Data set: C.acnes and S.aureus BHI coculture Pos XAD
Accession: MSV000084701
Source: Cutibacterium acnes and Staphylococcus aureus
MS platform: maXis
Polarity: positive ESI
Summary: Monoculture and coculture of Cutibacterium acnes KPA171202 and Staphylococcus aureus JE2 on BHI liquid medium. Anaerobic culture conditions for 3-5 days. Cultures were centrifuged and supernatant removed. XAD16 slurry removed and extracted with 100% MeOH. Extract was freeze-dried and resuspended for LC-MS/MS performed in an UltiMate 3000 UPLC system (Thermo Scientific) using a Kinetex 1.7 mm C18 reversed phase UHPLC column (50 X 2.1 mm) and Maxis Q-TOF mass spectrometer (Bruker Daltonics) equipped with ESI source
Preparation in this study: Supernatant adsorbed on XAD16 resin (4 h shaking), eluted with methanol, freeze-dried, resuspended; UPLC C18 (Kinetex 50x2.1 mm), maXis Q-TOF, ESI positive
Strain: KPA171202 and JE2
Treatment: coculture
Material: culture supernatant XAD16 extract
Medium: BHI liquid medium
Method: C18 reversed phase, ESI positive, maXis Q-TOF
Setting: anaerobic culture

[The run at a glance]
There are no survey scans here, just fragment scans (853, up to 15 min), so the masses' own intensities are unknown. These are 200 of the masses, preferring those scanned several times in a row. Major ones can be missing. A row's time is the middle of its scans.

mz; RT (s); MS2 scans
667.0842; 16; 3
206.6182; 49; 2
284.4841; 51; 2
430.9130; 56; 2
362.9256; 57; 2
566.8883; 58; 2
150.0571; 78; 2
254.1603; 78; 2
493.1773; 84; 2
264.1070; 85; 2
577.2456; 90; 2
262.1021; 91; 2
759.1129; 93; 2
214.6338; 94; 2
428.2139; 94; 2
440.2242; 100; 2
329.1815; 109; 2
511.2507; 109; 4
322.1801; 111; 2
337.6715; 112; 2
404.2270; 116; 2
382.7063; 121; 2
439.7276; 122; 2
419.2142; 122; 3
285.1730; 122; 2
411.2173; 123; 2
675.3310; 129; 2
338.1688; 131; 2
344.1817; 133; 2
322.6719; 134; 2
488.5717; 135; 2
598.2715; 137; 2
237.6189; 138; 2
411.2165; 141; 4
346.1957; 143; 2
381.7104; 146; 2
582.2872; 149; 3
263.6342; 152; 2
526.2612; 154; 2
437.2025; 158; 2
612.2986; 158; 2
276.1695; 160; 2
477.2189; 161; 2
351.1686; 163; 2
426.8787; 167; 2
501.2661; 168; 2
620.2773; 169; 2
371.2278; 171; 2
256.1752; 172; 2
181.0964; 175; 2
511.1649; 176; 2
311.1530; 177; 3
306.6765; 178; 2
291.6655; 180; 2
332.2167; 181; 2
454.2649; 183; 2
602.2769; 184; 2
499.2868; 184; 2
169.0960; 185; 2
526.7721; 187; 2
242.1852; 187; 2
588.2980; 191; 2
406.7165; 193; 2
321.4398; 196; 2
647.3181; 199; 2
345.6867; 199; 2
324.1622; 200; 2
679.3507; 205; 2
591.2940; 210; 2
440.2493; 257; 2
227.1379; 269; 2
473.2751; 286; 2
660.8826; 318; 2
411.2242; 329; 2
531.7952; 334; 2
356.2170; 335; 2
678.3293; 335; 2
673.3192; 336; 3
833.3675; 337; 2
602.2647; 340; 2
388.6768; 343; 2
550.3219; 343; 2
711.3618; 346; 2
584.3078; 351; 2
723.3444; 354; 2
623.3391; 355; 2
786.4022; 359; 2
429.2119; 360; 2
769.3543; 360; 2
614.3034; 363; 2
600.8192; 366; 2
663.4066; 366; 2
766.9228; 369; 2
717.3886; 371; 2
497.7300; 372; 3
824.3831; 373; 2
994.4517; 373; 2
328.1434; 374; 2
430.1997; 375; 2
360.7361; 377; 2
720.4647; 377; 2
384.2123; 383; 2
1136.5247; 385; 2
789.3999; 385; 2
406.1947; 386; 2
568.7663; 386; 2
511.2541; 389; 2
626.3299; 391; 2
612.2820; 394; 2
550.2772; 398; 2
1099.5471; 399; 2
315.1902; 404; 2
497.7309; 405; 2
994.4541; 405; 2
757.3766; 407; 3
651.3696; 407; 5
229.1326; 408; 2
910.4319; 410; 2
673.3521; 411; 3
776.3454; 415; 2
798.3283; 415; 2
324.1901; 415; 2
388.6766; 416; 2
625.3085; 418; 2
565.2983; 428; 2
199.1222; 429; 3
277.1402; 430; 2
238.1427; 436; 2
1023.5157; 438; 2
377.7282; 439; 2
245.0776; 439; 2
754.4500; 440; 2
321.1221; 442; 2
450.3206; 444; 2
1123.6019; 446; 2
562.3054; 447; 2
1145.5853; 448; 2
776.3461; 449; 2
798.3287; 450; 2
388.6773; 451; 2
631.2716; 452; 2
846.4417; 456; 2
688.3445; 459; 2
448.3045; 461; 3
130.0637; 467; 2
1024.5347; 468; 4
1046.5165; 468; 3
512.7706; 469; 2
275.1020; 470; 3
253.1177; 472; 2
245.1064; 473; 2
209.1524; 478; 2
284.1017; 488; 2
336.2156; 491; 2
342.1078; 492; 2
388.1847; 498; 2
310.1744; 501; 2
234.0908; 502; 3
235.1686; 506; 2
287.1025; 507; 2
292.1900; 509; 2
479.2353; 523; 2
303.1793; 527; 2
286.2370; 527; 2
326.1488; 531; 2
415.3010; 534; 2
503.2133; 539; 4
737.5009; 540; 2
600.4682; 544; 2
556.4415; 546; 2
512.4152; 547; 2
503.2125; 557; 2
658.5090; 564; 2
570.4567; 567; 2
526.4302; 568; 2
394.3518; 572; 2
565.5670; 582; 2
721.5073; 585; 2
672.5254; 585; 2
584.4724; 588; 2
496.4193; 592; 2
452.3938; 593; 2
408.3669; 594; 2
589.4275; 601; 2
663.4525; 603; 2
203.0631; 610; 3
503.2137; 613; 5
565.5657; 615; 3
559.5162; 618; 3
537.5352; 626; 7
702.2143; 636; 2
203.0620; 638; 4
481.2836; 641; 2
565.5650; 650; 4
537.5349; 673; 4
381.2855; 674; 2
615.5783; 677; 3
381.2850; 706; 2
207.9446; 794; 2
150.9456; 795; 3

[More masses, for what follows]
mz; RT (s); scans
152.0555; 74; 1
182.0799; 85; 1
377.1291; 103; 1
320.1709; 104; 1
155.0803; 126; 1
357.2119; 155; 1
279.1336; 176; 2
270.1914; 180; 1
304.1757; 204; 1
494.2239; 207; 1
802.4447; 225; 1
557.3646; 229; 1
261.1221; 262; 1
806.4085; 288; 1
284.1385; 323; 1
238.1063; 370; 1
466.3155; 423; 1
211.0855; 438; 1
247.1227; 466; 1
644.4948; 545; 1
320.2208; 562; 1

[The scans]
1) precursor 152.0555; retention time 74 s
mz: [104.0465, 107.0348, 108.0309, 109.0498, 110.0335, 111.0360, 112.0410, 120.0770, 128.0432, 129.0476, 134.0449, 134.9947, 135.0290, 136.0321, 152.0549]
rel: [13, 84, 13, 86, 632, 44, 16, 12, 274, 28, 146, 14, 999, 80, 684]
[M+H]+ of guanine (C5H5N5O); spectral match. Nc1nc(=O)c2[nH]cnc2[nH]1. Class: Organoheterocyclic compounds / Imidazopyrimidines.
Peak formulas, by exact mass:
- 109.0498: C4H5N4+
- 110.0335: C4H4N3O+
- 134.0449: C5H4N5+
- 135.0290: C5H3N4O+
- 152.0549: precursor

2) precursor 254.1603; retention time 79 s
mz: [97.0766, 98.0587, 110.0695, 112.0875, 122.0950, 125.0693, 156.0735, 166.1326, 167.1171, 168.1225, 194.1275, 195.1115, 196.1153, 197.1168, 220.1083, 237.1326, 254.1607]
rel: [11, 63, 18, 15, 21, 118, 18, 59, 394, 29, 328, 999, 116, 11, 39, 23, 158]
[M+H]+ of C11H19N5O2; a weak lead is Verpacamide A, NC(N)=NCCCC1NC(=O)C2CCCN2C1=O or something close to it. Likely class: Carboxylic acids and derivatives.
Peak formulas, by exact mass:
- 98.0587: C5H8NO+
- 125.0693: C6H9N2O+
- 166.1326: C9H16N3+
- 167.1171: C9H15N2O+
- 194.1275: C10H16N3O+
- 195.1115: C10H15N2O2+
- 254.1607: precursor

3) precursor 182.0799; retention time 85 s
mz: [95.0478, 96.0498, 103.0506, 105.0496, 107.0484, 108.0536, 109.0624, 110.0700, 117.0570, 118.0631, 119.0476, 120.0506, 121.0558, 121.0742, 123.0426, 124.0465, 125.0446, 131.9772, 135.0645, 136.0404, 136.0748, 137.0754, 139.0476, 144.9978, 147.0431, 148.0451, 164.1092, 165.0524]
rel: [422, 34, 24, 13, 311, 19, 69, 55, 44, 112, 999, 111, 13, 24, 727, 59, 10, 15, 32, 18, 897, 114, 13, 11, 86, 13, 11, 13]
Tentative: Tyrosine (C9H11NO3, [M+H]+), NC(Cc1ccc(O)cc1)C(=O)O, or a close isomer. Alternative with the same formula: o-Tyrosine (NC(Cc1ccccc1O)C(=O)O). Class: Carboxylic acids and derivatives.
Peak formulas, by exact mass:
- 95.0478: C6H7O+
- 107.0484: C7H7O+
- 119.0476: C8H7O+
- 123.0426: C7H7O2+
- 136.0748: C8H10NO+
- 147.0431: C9H7O2+
- 165.0524: C9H9O3+

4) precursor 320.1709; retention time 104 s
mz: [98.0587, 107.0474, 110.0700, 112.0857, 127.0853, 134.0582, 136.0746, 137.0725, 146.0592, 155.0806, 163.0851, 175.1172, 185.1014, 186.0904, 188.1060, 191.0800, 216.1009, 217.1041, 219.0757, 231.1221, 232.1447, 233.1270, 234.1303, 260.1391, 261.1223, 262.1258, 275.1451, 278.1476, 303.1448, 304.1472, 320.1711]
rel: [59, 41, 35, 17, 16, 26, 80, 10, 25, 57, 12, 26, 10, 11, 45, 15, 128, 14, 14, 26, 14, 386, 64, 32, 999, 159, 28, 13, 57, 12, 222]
[M+H]+ of C15H21N5O3; a weak lead is N=C(N)NCCCC1NC(=O)C(Cc2ccc(O)cc2)NC1=O or something close to it.
Peak formulas, by exact mass:
- 98.0587: C5H8NO+
- 107.0474: C7H7O+
- 136.0746: C8H10NO+
- 155.0806: C7H11N2O2+
- 188.1060: C12H14NO+
- 216.1009: C13H14NO2+
- 233.1270: C13H17N2O2+
- 261.1223: C14H17N2O3+
- 320.1711: precursor

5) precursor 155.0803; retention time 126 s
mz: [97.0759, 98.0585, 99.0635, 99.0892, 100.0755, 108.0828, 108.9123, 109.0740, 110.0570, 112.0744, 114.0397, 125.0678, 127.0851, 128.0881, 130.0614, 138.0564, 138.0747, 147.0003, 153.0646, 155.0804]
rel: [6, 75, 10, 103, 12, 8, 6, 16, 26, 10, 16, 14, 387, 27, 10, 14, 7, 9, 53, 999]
[M+H]+ of C7H10N2O2; a weak lead is Cyclo-prolylglycine, O=C1NCC(=O)N2CCCC12 or something close to it. A better scan would help confirm this.
Peak formulas, by exact mass:
- 98.0585: C5H8NO+
- 127.0851: C6H11N2O+
- 155.0804: precursor

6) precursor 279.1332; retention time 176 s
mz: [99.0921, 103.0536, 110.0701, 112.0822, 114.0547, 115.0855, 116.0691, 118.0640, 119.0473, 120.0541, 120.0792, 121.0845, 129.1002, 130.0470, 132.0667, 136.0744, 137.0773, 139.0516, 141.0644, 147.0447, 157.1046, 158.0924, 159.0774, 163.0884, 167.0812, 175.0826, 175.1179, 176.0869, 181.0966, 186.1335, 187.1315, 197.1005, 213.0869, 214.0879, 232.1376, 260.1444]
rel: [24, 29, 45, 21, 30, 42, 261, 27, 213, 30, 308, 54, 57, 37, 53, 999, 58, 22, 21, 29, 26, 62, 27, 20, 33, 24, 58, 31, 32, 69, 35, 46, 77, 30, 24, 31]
[M+H]+ of C14H18N2O4; a weak lead is tyrosyl-proline, NC(Cc1ccc(O)cc1)C(=O)N1CCCC1C(=O)O or something close to it. Likely class: Carboxylic acids and derivatives.
Peak formulas, by exact mass:
- 115.0855: C5H11N2O+
- 116.0691: C5H10NO2+
- 119.0473: C8H7O+
- 120.0792: C8H10N+
- 136.0744: C8H10NO+

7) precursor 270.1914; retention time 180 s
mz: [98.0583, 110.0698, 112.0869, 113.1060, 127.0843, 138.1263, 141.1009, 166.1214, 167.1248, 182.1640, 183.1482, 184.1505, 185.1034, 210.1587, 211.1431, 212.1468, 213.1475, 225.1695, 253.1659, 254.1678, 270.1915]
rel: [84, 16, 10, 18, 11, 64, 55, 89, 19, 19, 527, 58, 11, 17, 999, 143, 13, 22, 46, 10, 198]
[M+H]+ of C12H23N5O2; a weak lead is cyclo(L-Leu-Arg), CC(C)CC1NC(=O)C(CCCNC(=N)N)NC1=O or something close to it. Likely class: Carboxylic acids and derivatives.
Ranked candidates for C12H23N5O2 [M+H]+:
- cyclo(L-Leu-Arg), CC(C)CC1NC(=O)C(CCCNC(=N)N)NC1=O: 36%
- CCC(C)C1NC(=O)C(CCCNC(=N)N)NC1=O (in silico): 8%
- not listed: 56%
Peak formulas, by exact mass:
- 138.1263: C9H16N+
- 141.1009: C7H13N2O+
- 166.1214: C10H16NO+
- 183.1482: C10H19N2O+
- 211.1431: C11H19N2O2+
- 270.1915: precursor

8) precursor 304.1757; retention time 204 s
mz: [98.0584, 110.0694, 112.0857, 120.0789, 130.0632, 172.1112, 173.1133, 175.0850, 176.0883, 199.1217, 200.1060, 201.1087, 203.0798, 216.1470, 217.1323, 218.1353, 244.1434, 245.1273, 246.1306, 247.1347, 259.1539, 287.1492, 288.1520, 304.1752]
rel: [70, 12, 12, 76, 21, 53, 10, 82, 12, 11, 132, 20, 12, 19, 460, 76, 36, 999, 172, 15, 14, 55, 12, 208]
Likely N=C(N)NCCCC1NC(=O)C(Cc2ccccc2)NC1=O or a close isomer (C15H21N5O2, [M+H]+). Likely class: Carboxylic acids and derivatives.
Peak formulas, by exact mass:
- 98.0584: C5H8NO+
- 120.0789: C8H10N+
- 172.1112: C12H14N+
- 175.0850: C10H11N2O+
- 200.1060: C13H14NO+
- 217.1323: C13H17N2O+
- 245.1273: C14H17N2O2+
- 287.1492: C15H19N4O2+
- 304.1752: precursor

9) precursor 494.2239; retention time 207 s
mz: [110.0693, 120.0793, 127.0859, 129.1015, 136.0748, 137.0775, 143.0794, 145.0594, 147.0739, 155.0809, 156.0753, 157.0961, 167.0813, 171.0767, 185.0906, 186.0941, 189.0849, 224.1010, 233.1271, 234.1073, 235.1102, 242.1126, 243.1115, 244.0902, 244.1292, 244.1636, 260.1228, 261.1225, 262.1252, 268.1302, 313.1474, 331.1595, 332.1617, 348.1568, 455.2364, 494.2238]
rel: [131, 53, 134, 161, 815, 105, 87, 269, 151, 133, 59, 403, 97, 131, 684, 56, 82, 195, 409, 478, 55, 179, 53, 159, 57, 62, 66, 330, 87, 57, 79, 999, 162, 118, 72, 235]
[M+H]+ of C22H31N5O8; a weak lead is CC(NC(=O)CNC(=O)C(CO)NC(=O)C1CCCN1C(=O)C(N)Cc1ccc(O)cc1)C(=O)O or something close to it. Likely class: Polypeptides.
Peak formulas, by exact mass:
- 120.0793: C8H10N+
- 127.0859: C6H11N2O+
- 129.1015: C6H13N2O+
- 136.0748: C8H10NO+
- 145.0594: C5H9N2O3+
- 155.0809: C7H11N2O2+
- 156.0753: C6H10N3O2+
- 157.0961: C7H13N2O2+
- 185.0906: C8H13N2O3+
- 189.0849: C7H13N2O4+
- 224.1010: C10H14N3O3+
- 233.1271: C13H17N2O2+
- 234.1073: C8H16N3O5+
- 242.1126: C10H16N3O4+
- 243.1115: C14H15N2O2+
- 244.0902: C9H14N3O5+
- 244.1636: C11H22N3O3+
- 260.1228: C10H18N3O5+
- 261.1225: C14H17N2O3+
- 268.1302: C17H18NO2+
- 313.1474: C13H21N4O5+
- 331.1595: C13H23N4O6+
- 348.1568: C20H20N4O2+•
- 494.2238: precursor

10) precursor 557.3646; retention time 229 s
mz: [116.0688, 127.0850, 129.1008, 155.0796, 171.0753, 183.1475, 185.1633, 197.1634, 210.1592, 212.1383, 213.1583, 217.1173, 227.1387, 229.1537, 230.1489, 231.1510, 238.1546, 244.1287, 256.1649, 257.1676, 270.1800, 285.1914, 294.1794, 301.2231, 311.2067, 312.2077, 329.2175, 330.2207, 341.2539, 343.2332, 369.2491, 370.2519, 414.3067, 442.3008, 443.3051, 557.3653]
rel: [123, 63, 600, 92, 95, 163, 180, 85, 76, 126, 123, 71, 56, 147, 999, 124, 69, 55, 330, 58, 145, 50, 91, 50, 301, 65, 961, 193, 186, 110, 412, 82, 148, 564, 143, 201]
[M+H]+ of C26H48N6O7; a weak lead is CCC(C)C(NC(=O)C(NC(=O)C(CCCCN)NC(=O)C(N)C(C)O)C(C)C)C(=O)N1CCCC1C(=O)O or something close to it.
Ranked candidates for C26H48N6O7 [M+H]+:
- CCC(C)C(NC(=O)C(NC(=O)C(CCCCN)NC(=O)C(N)C(C)O)C(C)C)C(=O)N1CCCC1C(=O)O: 37%
- not listed: 63%
Peak formulas, by exact mass:
- 116.0688: C5H10NO2+
- 127.0850: C6H11N2O+
- 129.1008: C6H13N2O+
- 155.0796: C7H11N2O2+
- 171.0753: C7H11N2O3+
- 183.1475: C10H19N2O+
- 185.1633: C10H21N2O+
- 197.1634: C11H21N2O+
- 210.1592: C11H20N3O+
- 212.1383: C10H18N3O2+
- 213.1583: C11H21N2O2+
- 229.1537: C11H21N2O3+
- 230.1489: C10H20N3O3+
- 270.1800: C13H24N3O3+
- 294.1794: C15H24N3O3+
- 369.2491: C23H33N2O2+
- 557.3653: precursor

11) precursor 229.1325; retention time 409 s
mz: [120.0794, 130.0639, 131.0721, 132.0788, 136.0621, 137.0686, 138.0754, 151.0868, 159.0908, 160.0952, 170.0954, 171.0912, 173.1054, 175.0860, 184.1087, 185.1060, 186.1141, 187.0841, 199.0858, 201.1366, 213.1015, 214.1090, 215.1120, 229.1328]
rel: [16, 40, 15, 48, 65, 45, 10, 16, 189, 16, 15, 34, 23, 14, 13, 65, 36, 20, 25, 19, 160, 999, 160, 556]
[M+H]+ of C14H16N2O, probably Aureusimine B, CC(C)c1ncc(Cc2ccccc2)[nH]c1=O. Likely class: Diazines.
Ranked candidates for C14H16N2O [M+H]+:
- Aureusimine B, CC(C)c1ncc(Cc2ccccc2)[nH]c1=O: 72%
- not listed: 28%
Peak formulas, by exact mass:
- 132.0788: C9H10N+
- 159.0908: C10H11N2+
- 185.1060: C12H13N2+
- 213.1015: C13H13N2O+
- 214.1090: C13H14N2O+•
- 229.1328: precursor

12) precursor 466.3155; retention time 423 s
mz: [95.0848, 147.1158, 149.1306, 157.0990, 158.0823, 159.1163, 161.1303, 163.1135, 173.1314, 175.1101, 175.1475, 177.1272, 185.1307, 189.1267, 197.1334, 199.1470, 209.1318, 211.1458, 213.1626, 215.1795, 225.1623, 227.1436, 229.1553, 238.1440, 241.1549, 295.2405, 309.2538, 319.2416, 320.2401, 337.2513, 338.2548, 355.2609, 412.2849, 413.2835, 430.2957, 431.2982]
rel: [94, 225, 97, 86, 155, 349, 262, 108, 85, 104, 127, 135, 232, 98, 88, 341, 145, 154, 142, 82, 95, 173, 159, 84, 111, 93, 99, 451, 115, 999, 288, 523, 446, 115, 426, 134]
Neutral formula C26H43NO6 ([M+H]+); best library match glycohyocholic acid, SMILES CC(CCC(=O)NCC(=O)O)C1CCC2C3C(O)C(O)C4CC(O)CCC4(C)C3CCC12C. Compound class: Lipids and lipid-like molecules > Steroids and steroid derivatives.
Peak formulas, by exact mass:
- 147.1158: C11H15+
- 149.1306: C11H17+
- 157.0990: C12H13+
- 159.1163: C12H15+
- 161.1303: C12H17+
- 173.1314: C13H17+
- 175.1101: C12H15O+
- 175.1475: C13H19+
- 185.1307: C14H17+
- 189.1267: C13H17O+
- 199.1470: C15H19+
- 209.1318: C16H17+
- 211.1458: C16H19+
- 213.1626: C16H21+
- 225.1623: C17H21+
- 309.2538: C23H33+
- 320.2401: C16H34NO5+
- 337.2513: C24H33O+
- 355.2609: C24H35O2+

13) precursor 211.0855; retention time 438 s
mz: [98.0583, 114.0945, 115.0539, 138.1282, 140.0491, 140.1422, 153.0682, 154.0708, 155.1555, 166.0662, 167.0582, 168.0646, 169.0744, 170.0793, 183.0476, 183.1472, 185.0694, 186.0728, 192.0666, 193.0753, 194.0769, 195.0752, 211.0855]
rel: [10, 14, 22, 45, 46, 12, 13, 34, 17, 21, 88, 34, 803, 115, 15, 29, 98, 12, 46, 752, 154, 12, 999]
[M+H]+, C13H10N2O, CC(=O)c1nccc2c1[nH]c1ccccc12, 1-acetyl beta carboline [level 2]. Belongs to Harmala alkaloids.
Peak formulas, by exact mass:
- 167.0582: C11H7N2+
- 169.0744: C11H9N2+
- 185.0694: C11H9N2O+
- 193.0753: C13H9N2+
- 211.0855: precursor

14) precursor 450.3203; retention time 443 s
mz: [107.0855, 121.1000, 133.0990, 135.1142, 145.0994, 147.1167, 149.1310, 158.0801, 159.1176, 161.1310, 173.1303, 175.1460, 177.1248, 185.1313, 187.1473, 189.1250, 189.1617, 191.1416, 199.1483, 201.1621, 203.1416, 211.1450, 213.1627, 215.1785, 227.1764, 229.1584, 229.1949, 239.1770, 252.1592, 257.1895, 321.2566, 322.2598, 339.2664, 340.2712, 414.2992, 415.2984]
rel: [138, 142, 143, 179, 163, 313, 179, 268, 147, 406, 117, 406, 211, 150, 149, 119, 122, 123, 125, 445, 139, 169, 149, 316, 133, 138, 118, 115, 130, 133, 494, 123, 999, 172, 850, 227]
Tentatively Glycoursodeoxycholic acid, CC(CCC(=O)NCC(=O)O)C1CCC2C3C(O)CC4CC(O)CCC4(C)C3CCC12C (C26H43NO5, [M+H]+). Likely class: Steroids and steroid derivatives.
Ranked candidates for C26H43NO5 [M+H]+:
- Glycoursodeoxycholic acid, CC(CCC(=O)NCC(=O)O)C1CCC2C3C(O)CC4CC(O)CCC4(C)C3CCC12C: 53%
- glycodeoxycholic acid, CC(CCC(=O)NCC(=O)O)C1CCC2C3CCC4CC(O)CCC4(C)C3CC(O)C12C: 3%
- not listed: 44%
Peak formulas, by exact mass:
- 107.0855: C8H11+
- 121.1000: C9H13+
- 145.0994: C11H13+
- 149.1310: C11H17+
- 158.0801: C7H12NO3+
- 161.1310: C12H17+
- 173.1303: C13H17+
- 175.1460: C13H19+
- 185.1313: C14H17+
- 187.1473: C14H19+
- 189.1250: C13H17O+
- 189.1617: C14H21+
- 191.1416: C13H19O+
- 201.1621: C15H21+
- 203.1416: C14H19O+
- 213.1627: C16H21+
- 215.1785: C16H23+
- 227.1764: C17H23+
- 239.1770: C18H23+
- 321.2566: C24H33+
- 339.2664: C24H35O+
- 414.2992: C26H40NO3+

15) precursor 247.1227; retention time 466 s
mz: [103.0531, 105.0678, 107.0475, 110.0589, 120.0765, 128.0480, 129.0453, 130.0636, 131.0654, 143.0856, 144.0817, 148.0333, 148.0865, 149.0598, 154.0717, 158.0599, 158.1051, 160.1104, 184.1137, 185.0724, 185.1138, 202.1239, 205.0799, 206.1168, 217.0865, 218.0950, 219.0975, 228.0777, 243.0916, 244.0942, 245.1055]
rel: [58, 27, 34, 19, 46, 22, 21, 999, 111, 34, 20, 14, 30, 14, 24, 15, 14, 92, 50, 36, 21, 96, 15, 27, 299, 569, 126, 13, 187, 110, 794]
[M+H]+ of C17H14N2, probably 3,3'-Diindolylmethane, c1ccc2c(Cc3c[nH]c4ccccc34)c[nH]c2c1.
Ranked candidates for C17H14N2 [M+H]+:
- 3,3'-Diindolylmethane, c1ccc2c(Cc3c[nH]c4ccccc34)c[nH]c2c1: 71%
- not listed: 29%
Peak formulas, by exact mass:
- 103.0531: C8H7+
- 130.0636: C9H8N+ indolylmethyl (quinolinium)
- 217.0865: C16H11N+•
- 218.0950: C16H12N+

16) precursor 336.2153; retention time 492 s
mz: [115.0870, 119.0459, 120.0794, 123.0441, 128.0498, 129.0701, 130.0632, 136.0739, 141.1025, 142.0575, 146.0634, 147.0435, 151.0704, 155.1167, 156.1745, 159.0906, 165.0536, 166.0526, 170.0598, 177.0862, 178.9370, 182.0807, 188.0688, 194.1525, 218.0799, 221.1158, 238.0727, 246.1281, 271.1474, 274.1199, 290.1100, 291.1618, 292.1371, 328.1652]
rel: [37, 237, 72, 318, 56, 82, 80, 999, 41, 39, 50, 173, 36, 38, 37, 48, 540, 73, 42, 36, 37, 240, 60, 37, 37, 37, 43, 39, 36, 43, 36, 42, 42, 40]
[M+H]+ of C19H29NO4; a weak lead is C10:0 N-Acyl Tyrosine, CCCCCCCCCC(=O)NC(Cc1ccc(O)cc1)C(=O)O or something close to it. A better scan would help confirm this.
Ranked candidates for C19H29NO4 [M+H]+:
- C10:0 N-Acyl Tyrosine, CCCCCCCCCC(=O)NC(Cc1ccc(O)cc1)C(=O)O: 39%
- not listed: 61%
Peak formulas, by exact mass:
- 120.0794: C8H10N+
- 130.0632: C9H8N+
- 136.0739: C8H10NO+
- 147.0435: C9H7O2+
- 165.0536: C9H9O3+
- 182.0807: C9H12NO3+

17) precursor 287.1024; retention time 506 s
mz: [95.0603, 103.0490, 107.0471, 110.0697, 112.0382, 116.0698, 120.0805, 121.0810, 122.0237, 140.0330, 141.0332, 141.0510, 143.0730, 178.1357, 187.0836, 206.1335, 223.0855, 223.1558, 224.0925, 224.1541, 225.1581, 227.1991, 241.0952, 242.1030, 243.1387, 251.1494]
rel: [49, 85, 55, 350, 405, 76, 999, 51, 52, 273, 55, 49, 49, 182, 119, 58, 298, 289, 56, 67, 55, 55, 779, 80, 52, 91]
Tentatively O=C(NC(Cc1ccccc1)C(=O)O)c1ncccc1O (C15H14N2O4, [M+H]+). Likely class: Carboxylic acids and derivatives.
Ranked candidates for C15H14N2O4 [M+H]+:
- O=C(NC(Cc1ccccc1)C(=O)O)c1ncccc1O: 57%
- not listed: 43%
Peak formulas, by exact mass:
- 95.0603: C5H7N2+
- 103.0490: C3H7N2O2+
- 112.0382: C5H6NO2+
- 116.0698: C5H10NO2+
- 120.0805: C8H10N+
- 140.0330: C6H6NO3+
- 223.0855: C14H11N2O+
- 241.0952: C14H13N2O2+

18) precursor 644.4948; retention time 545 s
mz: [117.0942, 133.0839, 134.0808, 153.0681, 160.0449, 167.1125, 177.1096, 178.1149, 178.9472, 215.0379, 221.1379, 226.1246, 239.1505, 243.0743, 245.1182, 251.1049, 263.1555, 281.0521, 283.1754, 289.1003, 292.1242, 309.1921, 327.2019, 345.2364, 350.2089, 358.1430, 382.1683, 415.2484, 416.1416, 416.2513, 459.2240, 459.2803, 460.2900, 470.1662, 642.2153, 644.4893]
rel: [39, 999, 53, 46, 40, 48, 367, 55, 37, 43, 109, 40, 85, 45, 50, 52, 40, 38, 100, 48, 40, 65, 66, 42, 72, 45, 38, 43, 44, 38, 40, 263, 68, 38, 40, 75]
[M+NH4]+ of C32H66O11; a weak lead is CCCCCCCCCCCCOCCOCCOCCOCCOCCOCCOCCOCCOCCOCCO or something close to it. Likely class: Organooxygen compounds. A better scan would help confirm this.
Ranked candidates for C32H66O11 [M+NH4]+:
- CCCCCCCCCCCCOCCOCCOCCOCCOCCOCCOCCOCCOCCOCCO: 17%
- CCCCCCCCCCC(C)OCCOCCOCCOCCOCCOCCOCCOCCOCCOCCO (in silico): 3%
- not listed: 80%
Peak formulas, by exact mass:
- 133.0839: C6H13O3+
- 153.0681: C12H9+
- 215.0379: C5H11O9+
- 415.2484: C18H39O10+
- 644.4893: precursor

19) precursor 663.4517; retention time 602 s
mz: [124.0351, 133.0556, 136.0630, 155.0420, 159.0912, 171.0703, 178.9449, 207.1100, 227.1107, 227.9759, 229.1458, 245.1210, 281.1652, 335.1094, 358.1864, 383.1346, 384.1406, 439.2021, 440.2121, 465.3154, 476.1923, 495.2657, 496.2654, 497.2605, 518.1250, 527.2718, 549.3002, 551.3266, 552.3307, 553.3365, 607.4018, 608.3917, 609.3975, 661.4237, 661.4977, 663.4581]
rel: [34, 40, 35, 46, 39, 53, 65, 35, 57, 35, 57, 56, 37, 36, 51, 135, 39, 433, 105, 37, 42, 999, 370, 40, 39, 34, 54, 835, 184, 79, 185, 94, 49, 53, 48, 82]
[M+H]+ of C42H63O4P, probably Tris(2,4-di-tert-butylphenyl)phosphate, CC(C)(C)c1ccc(OP(=O)(Oc2ccc(C(C)(C)C)cc2C(C)(C)C)Oc2ccc(C(C)(C)C)cc2C(C)(C)C)c(C(C)(C)C)c1.

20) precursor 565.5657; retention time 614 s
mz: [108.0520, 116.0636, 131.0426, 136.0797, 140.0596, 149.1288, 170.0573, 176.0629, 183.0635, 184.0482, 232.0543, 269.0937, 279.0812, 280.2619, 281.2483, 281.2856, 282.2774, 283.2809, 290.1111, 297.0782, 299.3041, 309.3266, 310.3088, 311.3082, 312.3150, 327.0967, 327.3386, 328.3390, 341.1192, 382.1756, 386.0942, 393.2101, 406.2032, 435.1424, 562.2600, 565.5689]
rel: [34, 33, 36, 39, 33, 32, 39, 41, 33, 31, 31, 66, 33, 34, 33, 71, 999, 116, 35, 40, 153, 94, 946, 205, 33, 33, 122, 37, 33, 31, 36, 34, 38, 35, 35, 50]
Likely N-[2-(hexadecanoylamino)ethyl]octadecanamide, CCCCCCCCCCCCCCCCCC(=O)NCCNC(=O)CCCCCCCCCCCCCCC or a close isomer (C36H72N2O2, [M+H]+). Likely class: Fatty Acyls. A better scan would help confirm this.
Peak formulas, by exact mass:
- 282.2774: C18H36NO+
- 299.3041: C18H39N2O+
- 310.3088: C20H40NO+
- 565.5689: precursor

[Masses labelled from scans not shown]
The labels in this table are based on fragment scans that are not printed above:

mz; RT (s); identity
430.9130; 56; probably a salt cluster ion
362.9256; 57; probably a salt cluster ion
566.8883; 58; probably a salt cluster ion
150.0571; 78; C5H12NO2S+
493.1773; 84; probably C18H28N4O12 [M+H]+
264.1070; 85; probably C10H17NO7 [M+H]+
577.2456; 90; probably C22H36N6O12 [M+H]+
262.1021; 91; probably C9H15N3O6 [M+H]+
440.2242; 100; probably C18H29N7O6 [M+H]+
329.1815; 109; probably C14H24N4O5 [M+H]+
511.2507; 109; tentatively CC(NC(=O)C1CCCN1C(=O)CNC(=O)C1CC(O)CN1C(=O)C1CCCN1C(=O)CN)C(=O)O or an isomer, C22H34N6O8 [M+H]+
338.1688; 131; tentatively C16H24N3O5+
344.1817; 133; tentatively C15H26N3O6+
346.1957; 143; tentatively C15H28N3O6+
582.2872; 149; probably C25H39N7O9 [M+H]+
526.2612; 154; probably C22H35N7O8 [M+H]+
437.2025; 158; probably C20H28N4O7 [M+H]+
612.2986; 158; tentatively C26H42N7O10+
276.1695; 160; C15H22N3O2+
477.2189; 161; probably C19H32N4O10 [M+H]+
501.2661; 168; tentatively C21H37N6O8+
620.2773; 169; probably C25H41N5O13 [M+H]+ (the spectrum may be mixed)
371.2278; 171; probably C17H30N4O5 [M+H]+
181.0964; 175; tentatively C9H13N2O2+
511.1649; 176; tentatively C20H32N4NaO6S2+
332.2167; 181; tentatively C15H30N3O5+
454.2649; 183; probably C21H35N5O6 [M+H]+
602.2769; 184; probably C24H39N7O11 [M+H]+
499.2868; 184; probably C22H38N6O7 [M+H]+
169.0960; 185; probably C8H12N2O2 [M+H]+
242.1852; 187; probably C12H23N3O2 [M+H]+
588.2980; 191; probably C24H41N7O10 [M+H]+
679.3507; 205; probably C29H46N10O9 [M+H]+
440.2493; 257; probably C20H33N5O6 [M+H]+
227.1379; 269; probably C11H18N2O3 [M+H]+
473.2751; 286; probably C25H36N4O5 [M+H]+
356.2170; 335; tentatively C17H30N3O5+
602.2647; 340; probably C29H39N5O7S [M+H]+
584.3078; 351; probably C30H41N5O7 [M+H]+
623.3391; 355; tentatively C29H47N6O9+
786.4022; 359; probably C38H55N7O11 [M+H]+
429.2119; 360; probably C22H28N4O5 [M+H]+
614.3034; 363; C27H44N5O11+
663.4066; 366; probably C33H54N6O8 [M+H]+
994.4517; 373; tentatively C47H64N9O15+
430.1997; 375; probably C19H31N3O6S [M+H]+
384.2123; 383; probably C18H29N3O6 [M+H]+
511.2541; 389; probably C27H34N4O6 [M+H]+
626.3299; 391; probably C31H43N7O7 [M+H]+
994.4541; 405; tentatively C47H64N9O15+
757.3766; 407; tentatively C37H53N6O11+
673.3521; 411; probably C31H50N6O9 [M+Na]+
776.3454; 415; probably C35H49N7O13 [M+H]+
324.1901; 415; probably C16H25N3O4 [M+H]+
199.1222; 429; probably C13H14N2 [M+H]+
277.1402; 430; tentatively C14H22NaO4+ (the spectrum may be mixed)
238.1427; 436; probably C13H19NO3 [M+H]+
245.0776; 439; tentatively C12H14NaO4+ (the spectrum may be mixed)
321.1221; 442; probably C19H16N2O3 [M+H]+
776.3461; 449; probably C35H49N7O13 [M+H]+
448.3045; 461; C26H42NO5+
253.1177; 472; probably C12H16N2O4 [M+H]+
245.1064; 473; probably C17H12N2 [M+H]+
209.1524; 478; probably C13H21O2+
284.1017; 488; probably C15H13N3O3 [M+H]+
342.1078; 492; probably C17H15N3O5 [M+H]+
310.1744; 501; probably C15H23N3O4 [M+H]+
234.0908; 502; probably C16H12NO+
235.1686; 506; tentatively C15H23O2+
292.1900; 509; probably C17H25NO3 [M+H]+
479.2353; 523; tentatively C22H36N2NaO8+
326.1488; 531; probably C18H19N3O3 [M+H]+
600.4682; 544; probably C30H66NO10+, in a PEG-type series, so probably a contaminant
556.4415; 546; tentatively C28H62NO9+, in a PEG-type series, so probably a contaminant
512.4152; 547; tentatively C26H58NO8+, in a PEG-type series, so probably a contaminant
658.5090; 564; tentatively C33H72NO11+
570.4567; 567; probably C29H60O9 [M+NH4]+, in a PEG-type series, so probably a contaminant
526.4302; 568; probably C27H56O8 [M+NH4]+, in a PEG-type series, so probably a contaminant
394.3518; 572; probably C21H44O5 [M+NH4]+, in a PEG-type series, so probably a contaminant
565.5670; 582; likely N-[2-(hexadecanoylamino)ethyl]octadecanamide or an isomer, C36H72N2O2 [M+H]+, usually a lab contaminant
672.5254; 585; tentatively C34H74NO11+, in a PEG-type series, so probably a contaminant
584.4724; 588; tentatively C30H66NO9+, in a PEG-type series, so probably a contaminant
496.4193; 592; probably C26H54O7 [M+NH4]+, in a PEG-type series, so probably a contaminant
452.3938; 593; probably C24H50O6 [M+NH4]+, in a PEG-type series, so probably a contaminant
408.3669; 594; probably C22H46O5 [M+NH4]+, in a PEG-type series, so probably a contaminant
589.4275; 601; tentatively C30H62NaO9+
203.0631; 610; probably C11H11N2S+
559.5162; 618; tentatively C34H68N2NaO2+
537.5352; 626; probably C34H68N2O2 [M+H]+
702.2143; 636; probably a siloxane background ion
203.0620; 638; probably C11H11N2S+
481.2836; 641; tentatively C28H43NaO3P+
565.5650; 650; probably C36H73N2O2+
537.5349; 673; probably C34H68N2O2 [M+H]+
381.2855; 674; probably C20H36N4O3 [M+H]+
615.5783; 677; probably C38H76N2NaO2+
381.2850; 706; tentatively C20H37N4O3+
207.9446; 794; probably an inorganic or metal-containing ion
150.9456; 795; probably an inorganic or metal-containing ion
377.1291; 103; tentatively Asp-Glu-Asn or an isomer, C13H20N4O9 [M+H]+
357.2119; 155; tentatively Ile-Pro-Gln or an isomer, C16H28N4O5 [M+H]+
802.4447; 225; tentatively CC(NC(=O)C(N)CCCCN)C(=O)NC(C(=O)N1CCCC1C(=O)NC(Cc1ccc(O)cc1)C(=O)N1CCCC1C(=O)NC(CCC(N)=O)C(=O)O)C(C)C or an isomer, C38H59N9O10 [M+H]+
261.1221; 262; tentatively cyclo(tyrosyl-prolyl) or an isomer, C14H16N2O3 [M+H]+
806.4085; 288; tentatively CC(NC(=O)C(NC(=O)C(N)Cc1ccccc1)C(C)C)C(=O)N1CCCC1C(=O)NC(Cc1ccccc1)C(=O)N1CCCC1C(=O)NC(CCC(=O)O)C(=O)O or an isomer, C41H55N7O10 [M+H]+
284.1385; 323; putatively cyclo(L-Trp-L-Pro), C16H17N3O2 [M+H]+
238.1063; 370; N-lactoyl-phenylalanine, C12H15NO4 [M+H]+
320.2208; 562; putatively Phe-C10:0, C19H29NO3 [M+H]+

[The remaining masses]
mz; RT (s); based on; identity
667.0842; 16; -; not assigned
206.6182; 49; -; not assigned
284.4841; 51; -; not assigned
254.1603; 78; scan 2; tentatively Verpacamide A or an isomer, C11H19N5O2 [M+H]+
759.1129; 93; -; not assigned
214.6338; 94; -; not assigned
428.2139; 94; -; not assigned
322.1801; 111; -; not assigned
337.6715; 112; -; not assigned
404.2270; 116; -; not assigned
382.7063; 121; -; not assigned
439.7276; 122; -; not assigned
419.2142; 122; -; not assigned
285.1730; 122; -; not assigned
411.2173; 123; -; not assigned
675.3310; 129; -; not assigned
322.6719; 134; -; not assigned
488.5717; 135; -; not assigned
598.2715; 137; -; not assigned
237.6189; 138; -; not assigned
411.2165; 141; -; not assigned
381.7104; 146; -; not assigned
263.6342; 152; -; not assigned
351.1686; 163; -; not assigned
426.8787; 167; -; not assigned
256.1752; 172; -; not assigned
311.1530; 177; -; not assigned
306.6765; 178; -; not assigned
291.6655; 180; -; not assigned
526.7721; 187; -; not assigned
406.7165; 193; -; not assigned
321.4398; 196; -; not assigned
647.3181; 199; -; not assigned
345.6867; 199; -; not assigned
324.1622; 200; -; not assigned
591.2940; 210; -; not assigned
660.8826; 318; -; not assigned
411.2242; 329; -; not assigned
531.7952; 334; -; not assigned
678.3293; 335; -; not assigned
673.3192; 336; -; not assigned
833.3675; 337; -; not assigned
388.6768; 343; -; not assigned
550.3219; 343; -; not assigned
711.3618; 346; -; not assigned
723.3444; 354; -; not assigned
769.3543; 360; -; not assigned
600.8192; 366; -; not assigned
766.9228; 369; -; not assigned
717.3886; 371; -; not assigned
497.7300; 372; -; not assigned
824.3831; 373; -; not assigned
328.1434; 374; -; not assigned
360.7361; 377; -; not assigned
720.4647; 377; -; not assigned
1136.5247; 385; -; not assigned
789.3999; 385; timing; probably [2M+Na]+ of the molecule that gives 384.2123 (C18H29N3O6)
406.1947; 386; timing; probably [M+Na]+ of the molecule that gives 384.2123 (C18H29N3O6)
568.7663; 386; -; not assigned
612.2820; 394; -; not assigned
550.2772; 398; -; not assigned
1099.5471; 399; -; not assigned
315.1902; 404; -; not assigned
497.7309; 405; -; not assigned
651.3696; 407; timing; probably [M+H]+ of the molecule that gives 673.3521 (C31H50N6O9)
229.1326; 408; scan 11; likely Aureusimine B, C14H16N2O [M+H]+
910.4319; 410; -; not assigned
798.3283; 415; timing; probably [M+Na]+ of the molecule that gives 776.3454 (C35H49N7O13)
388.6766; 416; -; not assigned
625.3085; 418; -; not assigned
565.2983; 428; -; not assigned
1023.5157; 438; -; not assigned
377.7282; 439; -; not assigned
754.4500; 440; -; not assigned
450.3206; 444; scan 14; tentatively Glycoursodeoxycholic acid, C26H43NO5 [M+H]+
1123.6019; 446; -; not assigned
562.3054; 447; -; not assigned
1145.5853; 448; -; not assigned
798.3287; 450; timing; probably [M+Na]+ of the molecule that gives 776.3461 (C35H49N7O13)
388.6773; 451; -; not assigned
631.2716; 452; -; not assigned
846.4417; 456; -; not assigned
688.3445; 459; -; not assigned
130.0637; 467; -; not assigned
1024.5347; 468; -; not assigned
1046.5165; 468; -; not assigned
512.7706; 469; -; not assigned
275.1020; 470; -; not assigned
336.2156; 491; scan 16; tentatively C10:0 N-Acyl Tyrosine or an isomer, C19H29NO4 [M+H]+
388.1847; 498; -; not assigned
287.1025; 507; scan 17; tentatively O=C(NC(Cc1ccccc1)C(=O)O)c1ncccc1O, C15H14N2O4 [M+H]+
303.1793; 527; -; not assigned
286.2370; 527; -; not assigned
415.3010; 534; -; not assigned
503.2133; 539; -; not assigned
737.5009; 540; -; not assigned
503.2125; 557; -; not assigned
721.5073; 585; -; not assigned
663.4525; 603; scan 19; likely Tris(2,4-di-tert-butylphenyl)phosphate, C42H63O4P [M+H]+, usually a lab contaminant
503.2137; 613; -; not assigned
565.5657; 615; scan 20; likely N-[2-(hexadecanoylamino)ethyl]octadecanamide or an isomer, C36H72N2O2 [M+H]+, usually a lab contaminant
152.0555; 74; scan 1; putatively guanine, C5H5N5O [M+H]+
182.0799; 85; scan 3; tentatively Tyrosine or an isomer, C9H11NO3 [M+H]+
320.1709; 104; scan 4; tentatively N=C(N)NCCCC1NC(=O)C(Cc2ccc(O)cc2)NC1=O or an isomer, C15H21N5O3 [M+H]+
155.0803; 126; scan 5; tentatively Cyclo-prolylglycine or an isomer, C7H10N2O2 [M+H]+
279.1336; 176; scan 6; tentatively tyrosyl-proline or an isomer, C14H18N2O4 [M+H]+
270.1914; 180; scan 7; tentatively cyclo(L-Leu-Arg) or an isomer, C12H23N5O2 [M+H]+
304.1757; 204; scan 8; likely N=C(N)NCCCC1NC(=O)C(Cc2ccccc2)NC1=O or an isomer, C15H21N5O2 [M+H]+
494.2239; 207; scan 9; tentatively CC(NC(=O)CNC(=O)C(CO)NC(=O)C1CCCN1C(=O)C(N)Cc1ccc(O)cc1)C(=O)O or an isomer, C22H31N5O8 [M+H]+
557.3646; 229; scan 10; tentatively CCC(C)C(NC(=O)C(NC(=O)C(CCCCN)NC(=O)C(N)C(C)O)C(C)C)C(=O)N1CCCC1C(=O)O or an isomer, C26H48N6O7 [M+H]+
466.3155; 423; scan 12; putatively glycohyocholic acid, C26H43NO6 [M+H]+
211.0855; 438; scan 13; putatively 1-acetyl beta carboline, C13H10N2O [M+H]+
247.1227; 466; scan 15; likely 3,3'-Diindolylmethane, C17H14N2 [M+H]+
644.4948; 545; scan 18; tentatively CCCCCCCCCCCCOCCOCCOCCOCCOCCOCCOCCOCCOCCOCCO or an isomer, C32H66O11 [M+NH4]+, usually a lab contaminant

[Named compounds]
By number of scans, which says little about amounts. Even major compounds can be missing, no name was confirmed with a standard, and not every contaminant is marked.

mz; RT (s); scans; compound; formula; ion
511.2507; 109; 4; tentatively CC(NC(=O)C1CCCN1C(=O)CNC(=O)C1CC(O)CN1C(=O)C1CCCN1C(=O)CN)C(=O)O or an isomer; C22H34N6O8; [M+H]+
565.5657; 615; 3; likely N-[2-(hexadecanoylamino)ethyl]octadecanamide or an isomer, usually a lab contaminant; C36H72N2O2; [M+H]+
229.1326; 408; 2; likely Aureusimine B; C14H16N2O; [M+H]+
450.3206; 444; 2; tentatively Glycoursodeoxycholic acid; C26H43NO5; [M+H]+
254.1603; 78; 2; tentatively Verpacamide A or an isomer; C11H19N5O2; [M+H]+
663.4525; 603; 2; likely Tris(2,4-di-tert-butylphenyl)phosphate, usually a lab contaminant; C42H63O4P; [M+H]+
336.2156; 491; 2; tentatively C10:0 N-Acyl Tyrosine or an isomer; C19H29NO4; [M+H]+
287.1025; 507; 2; tentatively O=C(NC(Cc1ccccc1)C(=O)O)c1ncccc1O; C15H14N2O4; [M+H]+
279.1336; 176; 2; tentatively tyrosyl-proline or an isomer; C14H18N2O4; [M+H]+
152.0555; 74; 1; putatively guanine; C5H5N5O; [M+H]+
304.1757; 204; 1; likely N=C(N)NCCCC1NC(=O)C(Cc2ccccc2)NC1=O or an isomer; C15H21N5O2; [M+H]+
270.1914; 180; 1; tentatively cyclo(L-Leu-Arg) or an isomer; C12H23N5O2; [M+H]+
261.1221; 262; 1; tentatively cyclo(tyrosyl-prolyl) or an isomer; C14H16N2O3; [M+H]+
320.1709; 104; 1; tentatively N=C(N)NCCCC1NC(=O)C(Cc2ccc(O)cc2)NC1=O or an isomer; C15H21N5O3; [M+H]+
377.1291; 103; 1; tentatively Asp-Glu-Asn or an isomer; C13H20N4O9; [M+H]+
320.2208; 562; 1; putatively Phe-C10:0; C19H29NO3; [M+H]+
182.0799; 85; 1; tentatively Tyrosine or an isomer; C9H11NO3; [M+H]+
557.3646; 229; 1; tentatively CCC(C)C(NC(=O)C(NC(=O)C(CCCCN)NC(=O)C(N)C(C)O)C(C)C)C(=O)N1CCCC1C(=O)O or an isomer; C26H48N6O7; [M+H]+
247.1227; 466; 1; likely 3,3'-Diindolylmethane; C17H14N2; [M+H]+
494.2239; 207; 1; tentatively CC(NC(=O)CNC(=O)C(CO)NC(=O)C1CCCN1C(=O)C(N)Cc1ccc(O)cc1)C(=O)O or an isomer; C22H31N5O8; [M+H]+
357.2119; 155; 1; tentatively Ile-Pro-Gln or an isomer; C16H28N4O5; [M+H]+
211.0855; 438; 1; putatively 1-acetyl beta carboline; C13H10N2O; [M+H]+
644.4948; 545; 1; tentatively CCCCCCCCCCCCOCCOCCOCCOCCOCCOCCOCCOCCOCCOCCO or an isomer, usually a lab contaminant; C32H66O11; [M+NH4]+
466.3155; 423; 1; putatively glycohyocholic acid; C26H43NO6; [M+H]+
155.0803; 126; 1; tentatively Cyclo-prolylglycine or an isomer; C7H10N2O2; [M+H]+
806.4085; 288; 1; tentatively CC(NC(=O)C(NC(=O)C(N)Cc1ccccc1)C(C)C)C(=O)N1CCCC1C(=O)NC(Cc1ccccc1)C(=O)N1CCCC1C(=O)NC(CCC(=O)O)C(=O)O or an isomer; C41H55N7O10; [M+H]+
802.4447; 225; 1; tentatively CC(NC(=O)C(N)CCCCN)C(=O)NC(C(=O)N1CCCC1C(=O)NC(Cc1ccc(O)cc1)C(=O)N1CCCC1C(=O)NC(CCC(N)=O)C(=O)O)C(C)C or an isomer; C38H59N9O10; [M+H]+
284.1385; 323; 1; putatively cyclo(L-Trp-L-Pro); C16H17N3O2; [M+H]+
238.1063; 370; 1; N-lactoyl-phenylalanine; C12H15NO4; [M+H]+